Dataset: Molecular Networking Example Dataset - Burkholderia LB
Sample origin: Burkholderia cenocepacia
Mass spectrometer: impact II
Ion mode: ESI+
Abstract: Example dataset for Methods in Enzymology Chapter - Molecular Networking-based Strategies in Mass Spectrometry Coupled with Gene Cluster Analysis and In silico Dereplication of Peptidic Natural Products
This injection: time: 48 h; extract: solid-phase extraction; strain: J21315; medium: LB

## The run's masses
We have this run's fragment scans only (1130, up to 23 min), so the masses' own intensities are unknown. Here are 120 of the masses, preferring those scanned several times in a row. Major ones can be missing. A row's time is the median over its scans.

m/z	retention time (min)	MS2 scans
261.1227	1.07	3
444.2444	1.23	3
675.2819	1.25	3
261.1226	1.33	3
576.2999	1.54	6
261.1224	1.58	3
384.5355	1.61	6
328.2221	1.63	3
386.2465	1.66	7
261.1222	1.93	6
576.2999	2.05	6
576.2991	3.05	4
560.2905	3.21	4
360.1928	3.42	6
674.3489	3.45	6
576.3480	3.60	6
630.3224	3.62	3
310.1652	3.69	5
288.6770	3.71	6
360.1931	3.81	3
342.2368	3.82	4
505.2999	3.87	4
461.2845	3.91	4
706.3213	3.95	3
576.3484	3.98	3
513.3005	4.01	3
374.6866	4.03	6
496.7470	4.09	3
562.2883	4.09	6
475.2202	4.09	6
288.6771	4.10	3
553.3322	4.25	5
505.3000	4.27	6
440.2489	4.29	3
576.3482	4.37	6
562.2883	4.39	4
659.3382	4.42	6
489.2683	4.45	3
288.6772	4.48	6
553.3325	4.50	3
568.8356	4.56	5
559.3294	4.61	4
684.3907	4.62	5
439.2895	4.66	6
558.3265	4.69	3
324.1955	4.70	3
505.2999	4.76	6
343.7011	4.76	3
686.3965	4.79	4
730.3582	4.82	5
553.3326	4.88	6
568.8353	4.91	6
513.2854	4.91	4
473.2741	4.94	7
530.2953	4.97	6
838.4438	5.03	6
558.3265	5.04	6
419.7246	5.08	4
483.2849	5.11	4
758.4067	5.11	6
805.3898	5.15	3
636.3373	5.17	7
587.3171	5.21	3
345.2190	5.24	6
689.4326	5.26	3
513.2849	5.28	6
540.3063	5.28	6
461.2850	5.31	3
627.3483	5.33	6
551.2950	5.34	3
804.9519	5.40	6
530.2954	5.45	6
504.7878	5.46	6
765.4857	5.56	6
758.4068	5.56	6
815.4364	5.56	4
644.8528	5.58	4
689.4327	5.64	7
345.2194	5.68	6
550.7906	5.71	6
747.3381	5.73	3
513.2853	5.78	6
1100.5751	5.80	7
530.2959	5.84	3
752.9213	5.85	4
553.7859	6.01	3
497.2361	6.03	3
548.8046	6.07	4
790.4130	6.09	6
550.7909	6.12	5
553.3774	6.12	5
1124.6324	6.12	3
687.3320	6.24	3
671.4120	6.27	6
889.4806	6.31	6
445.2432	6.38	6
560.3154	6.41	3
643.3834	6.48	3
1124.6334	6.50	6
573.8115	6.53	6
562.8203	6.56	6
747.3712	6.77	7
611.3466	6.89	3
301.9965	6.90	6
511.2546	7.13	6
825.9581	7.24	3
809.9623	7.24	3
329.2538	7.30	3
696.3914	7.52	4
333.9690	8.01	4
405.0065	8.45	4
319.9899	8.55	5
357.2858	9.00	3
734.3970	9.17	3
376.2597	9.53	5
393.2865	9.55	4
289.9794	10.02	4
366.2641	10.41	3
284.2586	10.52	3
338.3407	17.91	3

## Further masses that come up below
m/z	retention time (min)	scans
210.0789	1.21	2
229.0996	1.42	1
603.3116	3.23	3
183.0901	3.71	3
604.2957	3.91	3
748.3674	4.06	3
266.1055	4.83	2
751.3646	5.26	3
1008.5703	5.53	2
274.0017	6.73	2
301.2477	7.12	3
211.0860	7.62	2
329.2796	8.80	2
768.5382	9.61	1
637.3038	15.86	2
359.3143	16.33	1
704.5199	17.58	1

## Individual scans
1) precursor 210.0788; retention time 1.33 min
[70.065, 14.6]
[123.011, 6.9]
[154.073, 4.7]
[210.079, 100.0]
[M+H]+ of C7H15NO4S, probably 3[N-Morpholino]propane sulfonic acid, O=S(=O)(O)CCCN1CCOCC1. (p = 0.78). Likely class: Oxazinanes.
Possible structures for C7H15NO4S [M+H]+ (probability):
  3[N-Morpholino]propane sulfonic acid, O=S(=O)(O)CCCN1CCOCC1, p=78%
  none of these, p=22%
Fragment ions:
  210.079 = C7H16NO4S+ (precursor)
  123.011 = C3H7O3S+ (C4H9NO lost)
  70.065 = C4H8N+ (C3H8O4S lost)

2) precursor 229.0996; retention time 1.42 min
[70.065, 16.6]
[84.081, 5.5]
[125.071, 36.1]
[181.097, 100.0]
Tentatively cyclo(methionylpropyl), CSCCC1NC(=O)C2CCCN2C1=O or a related isomer (C10H16N2O2S, [M+H]+). (p = 0.59).
Fragment ions:
  181.097 = C9H13N2O2+ (CH4S lost)
  125.071 = C6H9N2O+ (C4H8OS lost)
  84.081 = C5H10N+ (C5H7NO2S lost)
  70.065 = C4H8N+ (C6H9NO2S lost)

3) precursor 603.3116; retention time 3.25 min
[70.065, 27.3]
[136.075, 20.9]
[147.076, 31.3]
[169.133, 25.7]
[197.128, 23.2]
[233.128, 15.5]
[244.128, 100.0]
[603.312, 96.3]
[M+H]+ of C29H42N6O8; probably CC(C)C(N)C(=O)N1CCCC1C(=O)NC(Cc1ccc(O)cc1)C(=O)N1CCCC1C(=O)NC(CCC(N)=O)C(=O)O or a near isomer. (p = 0.78). Likely class: Polypeptides.
Fragment ions:
  603.312 = C29H43N6O8+ (precursor)
  244.128 = C10H18N3O4+
  233.128 = C13H17N2O2+
  197.128 = C10H17N2O2+
  169.133 = C9H17N2O+
  147.076 = C5H11N2O3+
  136.075 = C8H10NO+
  70.065 = C4H8N+

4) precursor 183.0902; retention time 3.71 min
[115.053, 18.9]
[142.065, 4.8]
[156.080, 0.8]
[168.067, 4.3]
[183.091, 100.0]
C12H10N2, seen as [M+H]+; assigned to Harman, Cc1nccc2c1[nH]c1ccccc12. (p = 0.92). Likely class: Harmala alkaloids.
Possible structures for C12H10N2 [M+H]+ (probability):
  Harman, Cc1nccc2c1[nH]c1ccccc12, p=92%
  none of these, p=8%
Fragment ions:
  183.091 = C12H11N2+ (precursor)
  156.080 = C11H10N+ (HCN lost)
  142.065 = C10H8N+ (C2H3N lost)
  115.053 = C9H7+ (C3H4N2 lost)

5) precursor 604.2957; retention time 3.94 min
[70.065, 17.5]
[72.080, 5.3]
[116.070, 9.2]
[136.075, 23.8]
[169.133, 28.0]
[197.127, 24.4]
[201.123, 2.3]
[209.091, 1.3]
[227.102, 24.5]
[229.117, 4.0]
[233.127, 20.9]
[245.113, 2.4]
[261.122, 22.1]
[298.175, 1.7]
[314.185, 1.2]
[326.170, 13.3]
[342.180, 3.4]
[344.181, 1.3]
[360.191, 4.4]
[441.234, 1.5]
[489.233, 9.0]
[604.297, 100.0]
[M+H]+ of C29H41N5O9; probably beta-casochemotide-1, CC(C)C(NC(=O)C1CCCN1C(=O)C(N)Cc1ccc(O)cc1)C(=O)NC(CCC(=O)O)C(=O)N1CCCC1C(=O)O or a near isomer. (p = 0.78). Likely class: Polypeptides.
Fragment ions:
  604.297 = C29H42N5O9+ (precursor)
  489.233 = C24H33N4O7+ (C5H9NO2 lost)
  344.181 = C15H26N3O6+
  342.180 = C19H24N3O3+
  326.170 = C15H24N3O5+
  314.185 = C18H24N3O2+
  298.175 = C14H24N3O4+
  261.122 = C14H17N2O3+
  245.113 = C10H17N2O5+
  233.127 = C13H17N2O2+
  229.117 = C10H17N2O4+
  227.102 = C10H15N2O4+
  209.091 = C10H13N2O3+
  201.123 = C9H17N2O3+
  197.127 = C10H17N2O2+
  169.133 = C9H17N2O+
  136.075 = C8H10NO+
  116.070 = C5H10NO2+
  72.080 = C4H10N+
  70.065 = C4H8N+

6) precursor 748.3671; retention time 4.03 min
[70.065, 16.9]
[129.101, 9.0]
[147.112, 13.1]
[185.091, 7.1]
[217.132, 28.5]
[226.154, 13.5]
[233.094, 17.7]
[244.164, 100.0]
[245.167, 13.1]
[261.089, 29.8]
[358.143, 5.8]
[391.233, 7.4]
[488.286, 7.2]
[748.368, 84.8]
[M+H]+ of C35H53N7O9S; probably CSCCC(NC(=O)C(N)CCC(=O)O)C(=O)N1CCCC1C(=O)NC(Cc1ccccc1)C(=O)N1CCCC1C(=O)NC(CCCCN)C(=O)O or a near isomer. (p = 0.77). Likely class: Polypeptides.
Fragment ions:
  244.164 = C11H22N3O3+
  226.154 = C11H20N3O2+
  217.132 = C13H17N2O+
  185.091 = C8H13N2O3+
  147.112 = C6H15N2O2+
  129.101 = C6H13N2O+
  70.065 = C4H8N+

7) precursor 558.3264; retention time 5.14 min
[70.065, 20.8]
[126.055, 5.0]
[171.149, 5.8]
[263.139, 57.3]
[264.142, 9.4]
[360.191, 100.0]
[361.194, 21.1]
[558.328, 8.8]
[M+H]+ of C29H43N5O6; probably CC(C)C(N)C(=O)NC(C(=O)N1CCCC1C(=O)N1CCCC1C(=O)NC(Cc1ccccc1)C(=O)O)C(C)C or a near isomer. (p = 0.79). Likely class: Polypeptides.
Fragment ions:
  558.328 = C29H44N5O6+ (precursor)
  360.191 = C19H26N3O4+ (C10H18N2O2 lost)
  263.139 = C14H19N2O3+
  171.149 = C9H19N2O+
  126.055 = C6H8NO2+
  70.065 = C4H8N+

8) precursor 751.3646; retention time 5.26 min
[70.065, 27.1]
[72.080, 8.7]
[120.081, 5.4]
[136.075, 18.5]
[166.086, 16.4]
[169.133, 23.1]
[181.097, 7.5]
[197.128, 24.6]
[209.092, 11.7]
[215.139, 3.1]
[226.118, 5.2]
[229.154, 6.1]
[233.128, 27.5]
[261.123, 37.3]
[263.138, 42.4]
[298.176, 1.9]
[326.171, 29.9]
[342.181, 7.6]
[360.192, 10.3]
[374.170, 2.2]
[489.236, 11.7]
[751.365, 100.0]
[M+H]+ of C38H50N6O10; probably CC(C)C(NC(=O)C1CCCN1C(=O)C(N)Cc1ccc(O)cc1)C(=O)NC(CCC(=O)O)C(=O)N1CCCC1C(=O)NC(Cc1ccccc1)C(=O)O or a near isomer. (p = 0.71).
Fragment ions:
  751.365 = C38H51N6O10+ (precursor)
  298.176 = C14H24N3O4+
  263.138 = C14H19N2O3+
  261.123 = C14H17N2O3+
  233.128 = C13H17N2O2+
  229.154 = C11H21N2O3+
  226.118 = C10H16N3O3+
  215.139 = C10H19N2O3+
  209.092 = C10H13N2O3+
  197.128 = C10H17N2O2+
  181.097 = C9H13N2O2+
  169.133 = C9H17N2O+
  166.086 = C9H12NO2+
  136.075 = C8H10NO+
  120.081 = C8H10N+
  72.080 = C4H10N+
  70.065 = C4H8N+

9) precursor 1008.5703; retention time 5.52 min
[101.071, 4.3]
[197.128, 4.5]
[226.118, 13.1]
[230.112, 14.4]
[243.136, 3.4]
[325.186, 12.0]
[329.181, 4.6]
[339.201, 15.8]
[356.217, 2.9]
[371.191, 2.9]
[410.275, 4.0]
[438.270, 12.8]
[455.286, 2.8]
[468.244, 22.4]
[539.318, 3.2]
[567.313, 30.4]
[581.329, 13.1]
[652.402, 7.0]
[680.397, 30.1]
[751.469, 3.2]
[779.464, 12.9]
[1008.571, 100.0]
Tentatively CCC(C)C(NC(=O)C(CCC(=O)O)NC(=O)C(CC(C)C)NC(=O)C(CCC(N)=O)NC(=O)C1CCCN1C(=O)C(N)C(C)C)C(=O)NC(C(=O)N1CCCC1C(=O)NC(CC(N)=O)C(=O)O)C(C)C or a related isomer (C46H77N11O14, [M+H]+). (p = 0.51).
Possible structures for C46H77N11O14 [M+H]+ (probability):
  CCC(C)C(NC(=O)C(CCC(=O)O)NC(=O)C(CC(C)C)NC(=O)C(CCC(N)=O)NC(=O)C1CCCN1C(=O)C(N)C(C)C)C(=O)NC(C(=O)N1CCCC1C(=O)NC(CC(N)=O)C(=O)O)C(C)C, p=26%
  none of these, p=74%
Fragment ions:
  1008.571 = C46H78N11O14+ (precursor)
  226.118 = C10H16N3O3+
  197.128 = C10H17N2O2+
  101.071 = C4H9N2O+

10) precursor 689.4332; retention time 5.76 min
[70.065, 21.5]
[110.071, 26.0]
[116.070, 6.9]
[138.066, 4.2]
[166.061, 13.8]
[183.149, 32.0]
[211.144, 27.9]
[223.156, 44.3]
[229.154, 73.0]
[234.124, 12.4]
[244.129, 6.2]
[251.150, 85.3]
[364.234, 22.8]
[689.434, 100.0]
Tentatively CC(C)CC(N)C(=O)NC(Cc1cnc[nH]1)C(=O)NC(CC(C)C)C(=O)N1CCCC1C(=O)NC(CC(C)C)C(=O)N1CCCC1C(=O)O or a related isomer (C34H56N8O7, [M+H]+). (p = 0.64). Likely class: Polypeptides.
Fragment ions:
  689.434 = C34H57N8O7+ (precursor)
  234.124 = C12H16N3O2+
  229.154 = C11H21N2O3+
  211.144 = C11H19N2O2+
  183.149 = C10H19N2O+
  166.061 = C7H8N3O2+
  138.066 = C6H8N3O+
  116.070 = C5H10NO2+
  110.071 = C5H8N3+
  70.065 = C4H8N+

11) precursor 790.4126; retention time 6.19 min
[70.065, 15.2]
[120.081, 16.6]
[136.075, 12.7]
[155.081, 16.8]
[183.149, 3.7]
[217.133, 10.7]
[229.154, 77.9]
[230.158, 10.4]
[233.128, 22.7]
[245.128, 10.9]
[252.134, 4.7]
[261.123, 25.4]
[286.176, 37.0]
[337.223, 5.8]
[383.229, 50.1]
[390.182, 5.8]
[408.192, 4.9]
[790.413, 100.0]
[M+H]+ of C41H55N7O9; probably CCC(C)C(NC(=O)C1CCCN1C(=O)CNC(=O)C1CCCN1C(=O)C(Cc1ccccc1)NC(=O)C1CCCN1C(=O)C(N)Cc1ccc(O)cc1)C(=O)O or a near isomer. (p = 0.73).
Fragment ions:
  790.413 = C41H56N7O9+ (precursor)
  261.123 = C14H17N2O3+
  252.134 = C12H18N3O3+
  245.128 = C14H17N2O2+
  233.128 = C13H17N2O2+
  229.154 = C11H21N2O3+
  217.133 = C13H17N2O+
  183.149 = C10H19N2O+
  155.081 = C7H11N2O2+
  136.075 = C8H10NO+
  120.081 = C8H10N+
  70.065 = C4H8N+

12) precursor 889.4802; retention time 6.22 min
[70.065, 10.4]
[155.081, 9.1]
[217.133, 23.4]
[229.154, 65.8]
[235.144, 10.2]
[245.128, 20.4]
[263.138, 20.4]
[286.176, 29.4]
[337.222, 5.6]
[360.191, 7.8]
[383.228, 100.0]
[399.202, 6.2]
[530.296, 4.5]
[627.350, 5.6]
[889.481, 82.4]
Tentatively CCC(C)C(NC(=O)C1CCCN1C(=O)CNC(=O)C1CCCN1C(=O)C(Cc1ccccc1)NC(=O)C1CCCN1C(=O)C(Cc1ccc(O)cc1)NC(=O)C(N)C(C)C)C(=O)O or a related isomer (C46H64N8O10, [M+H]+). (p = 0.51). Likely class: Carboxylic acids and derivatives.
Possible structures for C46H64N8O10 [M+H]+ (probability):
  CCC(C)C(NC(=O)C1CCCN1C(=O)CNC(=O)C1CCCN1C(=O)C(Cc1ccccc1)NC(=O)C1CCCN1C(=O)C(Cc1ccc(O)cc1)NC(=O)C(N)C(C)C)C(=O)O, p=37%
  CCC(C)C(NC(=O)C1CCCN1C(=O)CNC(=O)C1CCCN1C(=O)C(Cc1ccccc1)NC(=O)C1CCCN1C(=O)C(NC(=O)C(N)Cc1ccc(O)cc1)C(C)C)C(=O)O (in silico), p=3%
  none of these, p=60%
Fragment ions:
  889.481 = C46H65N8O10+ (precursor)
  245.128 = C14H17N2O2+
  235.144 = C13H19N2O2+
  229.154 = C11H21N2O3+
  217.133 = C13H17N2O+
  155.081 = C7H11N2O2+
  70.065 = C4H8N+

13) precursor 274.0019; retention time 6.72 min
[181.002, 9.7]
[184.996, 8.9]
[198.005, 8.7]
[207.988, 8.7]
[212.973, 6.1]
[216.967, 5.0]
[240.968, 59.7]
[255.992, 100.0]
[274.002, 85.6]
[M+H]+ of C10H11NO2S3, probably 7-hydroxy-5,8-bis(methylsulanyl)-4H-1,4-benzothiazin-3-one, CSc1cc(O)c(SC)c2c1NC(=O)CS2. (p = 0.86). Likely class: Benzothiazines.
Possible structures for C10H11NO2S3 [M+H]+ (probability):
  7-hydroxy-5,8-bis(methylsulanyl)-4H-1,4-benzothiazin-3-one, CSc1cc(O)c(SC)c2c1NC(=O)CS2, p=86%
  none of these, p=14%
Fragment ions:
  274.002 = C10H12NO2S3+ (precursor)
  255.992 = C10H10NOS3+ (H2O lost)
  207.988 = C9H6NOS2+
  198.005 = C8H8NOS2+ (C2H4OS lost)

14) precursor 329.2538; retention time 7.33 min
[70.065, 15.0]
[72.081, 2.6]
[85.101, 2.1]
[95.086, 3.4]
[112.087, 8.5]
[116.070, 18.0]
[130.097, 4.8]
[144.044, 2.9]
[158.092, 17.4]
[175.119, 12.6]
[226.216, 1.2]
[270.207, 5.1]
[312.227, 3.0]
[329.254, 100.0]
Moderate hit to C10:0 N-Acyl Arginine, CCCCCCCCCC(=O)NC(CCCN=C(N)N)C(=O)O; C16H32N4O3 as [M+H]+. The formula is firmer than the structure.
Fragment ions:
  329.254 = C16H33N4O3+ (precursor)
  312.227 = C16H30N3O3+ (NH3 lost)
  270.207 = C15H28NO3+ (CH5N3 lost)
  226.216 = C14H28NO+ (C2H5N3O2 lost)
  175.119 = C6H15N4O2+ (C10H18O lost)
  158.092 = C6H12N3O2+ (C10H21NO lost)
  130.097 = C5H12N3O+ (C11H21NO2 lost)
  116.070 = C5H10NO2+
  112.087 = C5H10N3+
  95.086 = C7H11+
  85.101 = C6H13+
  72.081 = C4H10N+
  70.065 = C4H8N+

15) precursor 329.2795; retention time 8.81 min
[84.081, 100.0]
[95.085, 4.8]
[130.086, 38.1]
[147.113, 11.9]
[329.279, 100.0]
Tentatively Lauroyl Lysine, CCCCCCCCCCCC(=O)NCCCCC(N)C(=O)O or a related isomer (C18H36N2O3, [M+H]+). (p = 0.64). Likely class: Carboxylic acids and derivatives.
Fragment ions:
  329.279 = C18H37N2O3+ (precursor)
  147.113 = C6H15N2O2+ (C12H22O lost)
  130.086 = C6H12NO2+ (C12H25NO lost)
  95.085 = C7H11+
  84.081 = C5H10N+

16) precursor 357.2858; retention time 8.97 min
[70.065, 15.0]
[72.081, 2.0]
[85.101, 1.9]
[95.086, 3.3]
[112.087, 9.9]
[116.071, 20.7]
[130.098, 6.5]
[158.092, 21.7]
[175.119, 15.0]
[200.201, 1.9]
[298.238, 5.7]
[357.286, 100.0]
C18H36N4O3, [M+H]+: Arg-C12:0 or an isomer (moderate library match). CCCCCCCCCCCC(=O)NC(CCCN=C(N)N)C(=O)O Chain isomers are possible. Belongs to Organic acids and derivatives / Carboxylic acids and derivatives.
Fragment ions:
  357.286 = C18H37N4O3+ (precursor)
  298.238 = C17H32NO3+ (CH5N3 lost)
  200.201 = C12H26NO+ (C6H11N3O2 lost)
  175.119 = C6H15N4O2+ (C12H22O lost)
  158.092 = C6H12N3O2+ (C12H25NO lost)
  130.098 = C5H12N3O+
  116.071 = C5H10NO2+
  112.087 = C5H10N3+
  95.086 = C7H11+
  85.101 = C6H13+
  72.081 = C4H10N+
  70.065 = C4H8N+

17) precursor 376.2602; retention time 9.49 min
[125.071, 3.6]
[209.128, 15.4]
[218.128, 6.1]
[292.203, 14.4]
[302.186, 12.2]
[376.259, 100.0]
[M+H]+ of C21H33N3O3, probably CC(C)(C)C(=O)Nc1cc(NC(=O)C(C)(C)C)cc(NC(=O)C(C)(C)C)c1. (p = 0.72). Likely class: Benzene and substituted derivatives.
Possible structures for C21H33N3O3 [M+H]+ (probability):
  CC(C)(C)C(=O)Nc1cc(NC(=O)C(C)(C)C)cc(NC(=O)C(C)(C)C)c1, p=72%
  none of these, p=28%
Fragment ions:
  376.259 = C21H34N3O3+ (precursor)
  302.186 = C17H24N3O2+ (C4H10O lost)
  218.128 = C12H16N3O+ (C9H18O2 lost)
  209.128 = C11H17N2O2+ (C10H17NO lost)
  125.071 = C6H9N2O+

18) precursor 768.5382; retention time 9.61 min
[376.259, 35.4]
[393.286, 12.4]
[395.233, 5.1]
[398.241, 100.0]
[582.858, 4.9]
Tentatively CC(C)(C)C(=O)Nc1cc(NC(=O)C(C)(C)C)cc(NC(=O)C(C)(C)C)c1 (C21H33N3O3, [2M+NH4]+). Another ion of the same compound would help confirm this. (p = 0.59)

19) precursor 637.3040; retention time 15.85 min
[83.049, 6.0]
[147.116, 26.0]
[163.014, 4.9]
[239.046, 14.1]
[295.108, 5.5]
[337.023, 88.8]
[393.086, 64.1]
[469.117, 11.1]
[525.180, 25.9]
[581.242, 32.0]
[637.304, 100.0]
Tentatively CC(C)(C)c1ccc(OP2(=O)OCC3(CO2)COP(=O)(Oc2ccc(C(C)(C)C)cc2C(C)(C)C)OC3)c(C(C)(C)C)c1 (C33H50O8P2, [M+H]+). (p = 0.64).
Possible structures for C33H50O8P2 [M+H]+ (probability):
  CC(C)(C)c1ccc(OP2(=O)OCC3(CO2)COP(=O)(Oc2ccc(C(C)(C)C)cc2C(C)(C)C)OC3)c(C(C)(C)C)c1, p=64%
  none of these, p=36%
Fragment ions:
  637.304 = C33H51O8P2+ (precursor)
  581.242 = C29H43O8P2+ (C4H8 lost)
  525.180 = C25H35O8P2+ (C8H16 lost)
  469.117 = C21H27O8P2+ (C12H24 lost)
  393.086 = C15H23O8P2+
  163.014 = C5H8O4P+
  147.116 = C11H15+
  83.049 = C5H7O+

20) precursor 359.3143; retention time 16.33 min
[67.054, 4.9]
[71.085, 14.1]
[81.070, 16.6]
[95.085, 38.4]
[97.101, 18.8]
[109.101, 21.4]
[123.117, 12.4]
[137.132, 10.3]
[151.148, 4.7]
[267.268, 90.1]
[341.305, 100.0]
Likely the lipid MG 18:0 (C21H42O4, [M+H]+). (p = 0.73).
Fragment ions:
  341.305 = C21H41O3+ (H2O lost)
  267.268 = C18H35O+ (C3H8O3 lost)
  151.148 = C11H19+
  137.132 = C10H17+
  123.117 = C9H15+
  109.101 = C8H13+
  97.101 = C7H13+
  95.085 = C7H11+
  81.070 = C6H9+
  71.085 = C5H11+
  67.054 = C5H7+

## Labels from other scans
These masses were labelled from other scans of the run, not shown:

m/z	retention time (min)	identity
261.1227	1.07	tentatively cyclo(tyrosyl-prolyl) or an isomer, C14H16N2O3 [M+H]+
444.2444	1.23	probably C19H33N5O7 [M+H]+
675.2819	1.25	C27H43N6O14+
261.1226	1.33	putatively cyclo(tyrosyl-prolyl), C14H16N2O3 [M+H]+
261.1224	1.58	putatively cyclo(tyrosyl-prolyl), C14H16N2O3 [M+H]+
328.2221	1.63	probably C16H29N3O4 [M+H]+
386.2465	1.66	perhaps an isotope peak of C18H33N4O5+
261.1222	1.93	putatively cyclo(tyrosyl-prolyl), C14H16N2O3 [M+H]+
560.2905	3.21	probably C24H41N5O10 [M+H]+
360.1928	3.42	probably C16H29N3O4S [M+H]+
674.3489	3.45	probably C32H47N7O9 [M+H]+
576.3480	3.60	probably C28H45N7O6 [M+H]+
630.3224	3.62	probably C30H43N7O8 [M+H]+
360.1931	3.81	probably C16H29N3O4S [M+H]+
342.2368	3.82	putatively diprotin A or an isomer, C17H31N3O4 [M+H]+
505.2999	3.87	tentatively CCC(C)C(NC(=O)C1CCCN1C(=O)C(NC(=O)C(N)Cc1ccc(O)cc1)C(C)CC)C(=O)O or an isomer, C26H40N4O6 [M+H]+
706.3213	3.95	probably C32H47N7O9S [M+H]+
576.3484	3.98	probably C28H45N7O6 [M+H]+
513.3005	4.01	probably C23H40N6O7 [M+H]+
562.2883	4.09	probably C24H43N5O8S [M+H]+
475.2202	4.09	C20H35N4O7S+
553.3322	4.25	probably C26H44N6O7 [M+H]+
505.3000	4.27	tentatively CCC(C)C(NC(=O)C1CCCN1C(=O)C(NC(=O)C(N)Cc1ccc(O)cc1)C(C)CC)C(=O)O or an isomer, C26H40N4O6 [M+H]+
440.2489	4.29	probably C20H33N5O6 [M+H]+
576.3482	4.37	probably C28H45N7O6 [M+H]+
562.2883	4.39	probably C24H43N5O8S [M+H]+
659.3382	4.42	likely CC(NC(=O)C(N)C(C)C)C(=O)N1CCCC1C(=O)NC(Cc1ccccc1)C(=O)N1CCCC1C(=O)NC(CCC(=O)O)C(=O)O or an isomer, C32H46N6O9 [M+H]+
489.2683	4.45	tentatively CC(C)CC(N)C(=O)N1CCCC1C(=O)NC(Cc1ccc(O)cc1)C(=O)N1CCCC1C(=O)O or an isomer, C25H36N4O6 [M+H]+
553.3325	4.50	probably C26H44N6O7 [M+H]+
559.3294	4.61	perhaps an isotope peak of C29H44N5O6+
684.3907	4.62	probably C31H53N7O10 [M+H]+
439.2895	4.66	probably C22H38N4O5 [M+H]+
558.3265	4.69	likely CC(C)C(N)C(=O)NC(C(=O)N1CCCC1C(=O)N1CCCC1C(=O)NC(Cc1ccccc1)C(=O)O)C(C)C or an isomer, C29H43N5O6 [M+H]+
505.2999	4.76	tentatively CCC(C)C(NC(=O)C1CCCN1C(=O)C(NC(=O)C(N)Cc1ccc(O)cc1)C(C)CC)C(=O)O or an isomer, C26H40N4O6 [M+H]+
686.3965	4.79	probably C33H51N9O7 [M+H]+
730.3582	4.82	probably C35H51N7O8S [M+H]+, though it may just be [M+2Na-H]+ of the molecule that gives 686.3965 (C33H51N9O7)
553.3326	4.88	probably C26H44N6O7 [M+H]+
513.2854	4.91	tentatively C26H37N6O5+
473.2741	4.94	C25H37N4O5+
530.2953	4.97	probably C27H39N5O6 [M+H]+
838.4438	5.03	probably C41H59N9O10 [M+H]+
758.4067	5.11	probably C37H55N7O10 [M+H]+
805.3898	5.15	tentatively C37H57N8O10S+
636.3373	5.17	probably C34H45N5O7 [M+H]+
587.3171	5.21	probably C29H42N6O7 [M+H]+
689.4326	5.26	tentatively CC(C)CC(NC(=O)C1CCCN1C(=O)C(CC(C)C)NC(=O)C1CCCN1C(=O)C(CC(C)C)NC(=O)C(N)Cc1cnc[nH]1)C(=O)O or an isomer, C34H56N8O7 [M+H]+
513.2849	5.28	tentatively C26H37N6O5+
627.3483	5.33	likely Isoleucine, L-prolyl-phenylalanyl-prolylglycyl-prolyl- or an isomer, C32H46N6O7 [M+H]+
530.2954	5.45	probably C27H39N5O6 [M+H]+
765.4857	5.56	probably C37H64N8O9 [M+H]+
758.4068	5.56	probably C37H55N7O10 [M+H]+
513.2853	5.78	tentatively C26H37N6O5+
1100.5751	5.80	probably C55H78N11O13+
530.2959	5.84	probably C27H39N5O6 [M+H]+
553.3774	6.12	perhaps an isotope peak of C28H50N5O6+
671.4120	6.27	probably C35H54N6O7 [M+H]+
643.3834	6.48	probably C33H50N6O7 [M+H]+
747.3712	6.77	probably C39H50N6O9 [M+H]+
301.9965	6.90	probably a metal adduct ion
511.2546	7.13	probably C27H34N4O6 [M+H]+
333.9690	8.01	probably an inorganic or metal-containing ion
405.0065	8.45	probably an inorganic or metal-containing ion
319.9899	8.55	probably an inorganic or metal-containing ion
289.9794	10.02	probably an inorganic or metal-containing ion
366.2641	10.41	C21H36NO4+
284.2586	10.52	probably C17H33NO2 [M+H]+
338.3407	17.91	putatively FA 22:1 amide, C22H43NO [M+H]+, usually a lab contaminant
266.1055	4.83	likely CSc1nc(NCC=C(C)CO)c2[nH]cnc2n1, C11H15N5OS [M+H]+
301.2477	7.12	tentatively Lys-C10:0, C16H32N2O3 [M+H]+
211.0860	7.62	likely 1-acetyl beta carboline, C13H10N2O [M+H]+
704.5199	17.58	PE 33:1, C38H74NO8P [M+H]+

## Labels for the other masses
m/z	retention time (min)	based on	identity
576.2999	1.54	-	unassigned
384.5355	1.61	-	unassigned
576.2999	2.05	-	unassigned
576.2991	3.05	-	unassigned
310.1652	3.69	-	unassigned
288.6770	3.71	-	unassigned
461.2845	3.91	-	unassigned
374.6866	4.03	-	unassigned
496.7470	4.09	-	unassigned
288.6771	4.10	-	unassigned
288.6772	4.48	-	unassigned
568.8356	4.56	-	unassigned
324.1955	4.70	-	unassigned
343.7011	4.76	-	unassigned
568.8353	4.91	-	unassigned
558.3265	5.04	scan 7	likely CC(C)C(N)C(=O)NC(C(=O)N1CCCC1C(=O)N1CCCC1C(=O)NC(Cc1ccccc1)C(=O)O)C(C)C or an isomer, C29H43N5O6 [M+H]+
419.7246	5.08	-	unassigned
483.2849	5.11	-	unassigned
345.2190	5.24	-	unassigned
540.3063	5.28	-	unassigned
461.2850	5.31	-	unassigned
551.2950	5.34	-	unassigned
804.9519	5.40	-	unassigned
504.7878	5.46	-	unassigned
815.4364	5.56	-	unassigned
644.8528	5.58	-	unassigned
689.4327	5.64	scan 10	tentatively CC(C)CC(N)C(=O)NC(Cc1cnc[nH]1)C(=O)NC(CC(C)C)C(=O)N1CCCC1C(=O)NC(CC(C)C)C(=O)N1CCCC1C(=O)O or an isomer, C34H56N8O7 [M+H]+
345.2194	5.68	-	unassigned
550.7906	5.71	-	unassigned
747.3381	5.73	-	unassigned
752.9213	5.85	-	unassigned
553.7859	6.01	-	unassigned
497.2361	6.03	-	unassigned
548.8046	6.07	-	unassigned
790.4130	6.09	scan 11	likely CCC(C)C(NC(=O)C1CCCN1C(=O)CNC(=O)C1CCCN1C(=O)C(Cc1ccccc1)NC(=O)C1CCCN1C(=O)C(N)Cc1ccc(O)cc1)C(=O)O or an isomer, C41H55N7O9 [M+H]+
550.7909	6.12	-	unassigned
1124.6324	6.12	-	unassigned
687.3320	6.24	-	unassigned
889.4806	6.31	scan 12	tentatively CCC(C)C(NC(=O)C1CCCN1C(=O)CNC(=O)C1CCCN1C(=O)C(Cc1ccccc1)NC(=O)C1CCCN1C(=O)C(Cc1ccc(O)cc1)NC(=O)C(N)C(C)C)C(=O)O or an isomer, C46H64N8O10 [M+H]+
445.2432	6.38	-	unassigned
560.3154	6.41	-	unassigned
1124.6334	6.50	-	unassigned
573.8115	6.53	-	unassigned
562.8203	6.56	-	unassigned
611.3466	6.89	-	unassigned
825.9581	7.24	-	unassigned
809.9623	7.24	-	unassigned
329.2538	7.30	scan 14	tentatively C10:0 N-Acyl Arginine or an isomer, C16H32N4O3 [M+H]+
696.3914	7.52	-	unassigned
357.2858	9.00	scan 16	tentatively Arg-C12:0 or an isomer, C18H36N4O3 [M+H]+
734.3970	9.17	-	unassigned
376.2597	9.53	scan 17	likely CC(C)(C)C(=O)Nc1cc(NC(=O)C(C)(C)C)cc(NC(=O)C(C)(C)C)c1, C21H33N3O3 [M+H]+, usually a lab contaminant
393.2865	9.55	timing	probably [M+NH4]+ of the molecule that gives 376.2597 (C21H33N3O3), usually a lab contaminant
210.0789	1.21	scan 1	likely 3[N-Morpholino]propane sulfonic acid, C7H15NO4S [M+H]+, usually a lab contaminant
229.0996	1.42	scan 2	tentatively cyclo(methionylpropyl) or an isomer, C10H16N2O2S [M+H]+
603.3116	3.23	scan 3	likely CC(C)C(N)C(=O)N1CCCC1C(=O)NC(Cc1ccc(O)cc1)C(=O)N1CCCC1C(=O)NC(CCC(N)=O)C(=O)O or an isomer, C29H42N6O8 [M+H]+
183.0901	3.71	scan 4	Harman, C12H10N2 [M+H]+
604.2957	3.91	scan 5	likely beta-casochemotide-1 or an isomer, C29H41N5O9 [M+H]+
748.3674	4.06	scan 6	likely CSCCC(NC(=O)C(N)CCC(=O)O)C(=O)N1CCCC1C(=O)NC(Cc1ccccc1)C(=O)N1CCCC1C(=O)NC(CCCCN)C(=O)O or an isomer, C35H53N7O9S [M+H]+
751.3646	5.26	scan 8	likely CC(C)C(NC(=O)C1CCCN1C(=O)C(N)Cc1ccc(O)cc1)C(=O)NC(CCC(=O)O)C(=O)N1CCCC1C(=O)NC(Cc1ccccc1)C(=O)O or an isomer, C38H50N6O10 [M+H]+
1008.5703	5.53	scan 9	tentatively CCC(C)C(NC(=O)C(CCC(=O)O)NC(=O)C(CC(C)C)NC(=O)C(CCC(N)=O)NC(=O)C1CCCN1C(=O)C(N)C(C)C)C(=O)NC(C(=O)N1CCCC1C(=O)NC(CC(N)=O)C(=O)O)C(C)C or an isomer, C46H77N11O14 [M+H]+
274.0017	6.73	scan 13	likely 7-hydroxy-5,8-bis(methylsulanyl)-4H-1,4-benzothiazin-3-one, C10H11NO2S3 [M+H]+
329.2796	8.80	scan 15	tentatively Lauroyl Lysine or an isomer, C18H36N2O3 [M+H]+
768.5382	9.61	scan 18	tentatively CC(C)(C)C(=O)Nc1cc(NC(=O)C(C)(C)C)cc(NC(=O)C(C)(C)C)c1, C21H33N3O3 [2M+NH4]+, usually a lab contaminant
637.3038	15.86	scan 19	tentatively CC(C)(C)c1ccc(OP2(=O)OCC3(CO2)COP(=O)(Oc2ccc(C(C)(C)C)cc2C(C)(C)C)OC3)c(C(C)(C)C)c1, C33H50O8P2 [M+H]+, usually a lab contaminant
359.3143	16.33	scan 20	likely MG 18:0, C21H42O4 [M+H]+

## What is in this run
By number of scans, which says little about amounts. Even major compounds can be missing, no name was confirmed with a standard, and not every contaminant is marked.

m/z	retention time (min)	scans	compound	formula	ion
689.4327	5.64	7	tentatively CC(C)CC(N)C(=O)NC(Cc1cnc[nH]1)C(=O)NC(CC(C)C)C(=O)N1CCCC1C(=O)NC(CC(C)C)C(=O)N1CCCC1C(=O)O or an isomer	C34H56N8O7	[M+H]+
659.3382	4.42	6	likely CC(NC(=O)C(N)C(C)C)C(=O)N1CCCC1C(=O)NC(Cc1ccccc1)C(=O)N1CCCC1C(=O)NC(CCC(=O)O)C(=O)O or an isomer	C32H46N6O9	[M+H]+
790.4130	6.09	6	likely CCC(C)C(NC(=O)C1CCCN1C(=O)CNC(=O)C1CCCN1C(=O)C(Cc1ccccc1)NC(=O)C1CCCN1C(=O)C(N)Cc1ccc(O)cc1)C(=O)O or an isomer	C41H55N7O9	[M+H]+
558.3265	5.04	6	likely CC(C)C(N)C(=O)NC(C(=O)N1CCCC1C(=O)N1CCCC1C(=O)NC(Cc1ccccc1)C(=O)O)C(C)C or an isomer	C29H43N5O6	[M+H]+
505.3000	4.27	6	tentatively CCC(C)C(NC(=O)C1CCCN1C(=O)C(NC(=O)C(N)Cc1ccc(O)cc1)C(C)CC)C(=O)O or an isomer	C26H40N4O6	[M+H]+
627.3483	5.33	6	likely Isoleucine, L-prolyl-phenylalanyl-prolylglycyl-prolyl- or an isomer	C32H46N6O7	[M+H]+
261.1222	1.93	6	putatively cyclo(tyrosyl-prolyl)	C14H16N2O3	[M+H]+
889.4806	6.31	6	tentatively CCC(C)C(NC(=O)C1CCCN1C(=O)CNC(=O)C1CCCN1C(=O)C(Cc1ccccc1)NC(=O)C1CCCN1C(=O)C(Cc1ccc(O)cc1)NC(=O)C(N)C(C)C)C(=O)O or an isomer	C46H64N8O10	[M+H]+
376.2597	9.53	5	likely CC(C)(C)C(=O)Nc1cc(NC(=O)C(C)(C)C)cc(NC(=O)C(C)(C)C)c1, usually a lab contaminant	C21H33N3O3	[M+H]+
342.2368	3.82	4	putatively diprotin A or an isomer	C17H31N3O4	[M+H]+
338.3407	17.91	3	putatively FA 22:1 amide, usually a lab contaminant	C22H43NO	[M+H]+
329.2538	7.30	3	tentatively C10:0 N-Acyl Arginine or an isomer	C16H32N4O3	[M+H]+
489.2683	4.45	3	tentatively CC(C)CC(N)C(=O)N1CCCC1C(=O)NC(Cc1ccc(O)cc1)C(=O)N1CCCC1C(=O)O or an isomer	C25H36N4O6	[M+H]+
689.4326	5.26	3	tentatively CC(C)CC(NC(=O)C1CCCN1C(=O)C(CC(C)C)NC(=O)C1CCCN1C(=O)C(CC(C)C)NC(=O)C(N)Cc1cnc[nH]1)C(=O)O or an isomer	C34H56N8O7	[M+H]+
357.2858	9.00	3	tentatively Arg-C12:0 or an isomer	C18H36N4O3	[M+H]+
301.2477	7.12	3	tentatively Lys-C10:0	C16H32N2O3	[M+H]+
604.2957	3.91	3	likely beta-casochemotide-1 or an isomer	C29H41N5O9	[M+H]+
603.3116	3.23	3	likely CC(C)C(N)C(=O)N1CCCC1C(=O)NC(Cc1ccc(O)cc1)C(=O)N1CCCC1C(=O)NC(CCC(N)=O)C(=O)O or an isomer	C29H42N6O8	[M+H]+
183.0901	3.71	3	Harman	C12H10N2	[M+H]+
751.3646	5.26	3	likely CC(C)C(NC(=O)C1CCCN1C(=O)C(N)Cc1ccc(O)cc1)C(=O)NC(CCC(=O)O)C(=O)N1CCCC1C(=O)NC(Cc1ccccc1)C(=O)O or an isomer	C38H50N6O10	[M+H]+
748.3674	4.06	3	likely CSCCC(NC(=O)C(N)CCC(=O)O)C(=O)N1CCCC1C(=O)NC(Cc1ccccc1)C(=O)N1CCCC1C(=O)NC(CCCCN)C(=O)O or an isomer	C35H53N7O9S	[M+H]+
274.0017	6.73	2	likely 7-hydroxy-5,8-bis(methylsulanyl)-4H-1,4-benzothiazin-3-one	C10H11NO2S3	[M+H]+
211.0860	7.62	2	likely 1-acetyl beta carboline	C13H10N2O	[M+H]+
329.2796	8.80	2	tentatively Lauroyl Lysine or an isomer	C18H36N2O3	[M+H]+
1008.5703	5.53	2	tentatively CCC(C)C(NC(=O)C(CCC(=O)O)NC(=O)C(CC(C)C)NC(=O)C(CCC(N)=O)NC(=O)C1CCCN1C(=O)C(N)C(C)C)C(=O)NC(C(=O)N1CCCC1C(=O)NC(CC(N)=O)C(=O)O)C(C)C or an isomer	C46H77N11O14	[M+H]+
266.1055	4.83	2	likely CSc1nc(NCC=C(C)CO)c2[nH]cnc2n1	C11H15N5OS	[M+H]+
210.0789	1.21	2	likely 3[N-Morpholino]propane sulfonic acid, usually a lab contaminant	C7H15NO4S	[M+H]+
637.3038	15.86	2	tentatively CC(C)(C)c1ccc(OP2(=O)OCC3(CO2)COP(=O)(Oc2ccc(C(C)(C)C)cc2C(C)(C)C)OC3)c(C(C)(C)C)c1, usually a lab contaminant	C33H50O8P2	[M+H]+
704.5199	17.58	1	PE 33:1	C38H74NO8P	[M+H]+
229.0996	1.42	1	tentatively cyclo(methionylpropyl) or an isomer	C10H16N2O2S	[M+H]+
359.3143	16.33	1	likely MG 18:0	C21H42O4	[M+H]+
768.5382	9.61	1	tentatively CC(C)(C)C(=O)Nc1cc(NC(=O)C(C)(C)C)cc(NC(=O)C(C)(C)C)c1, usually a lab contaminant	C21H33N3O3	[2M+NH4]+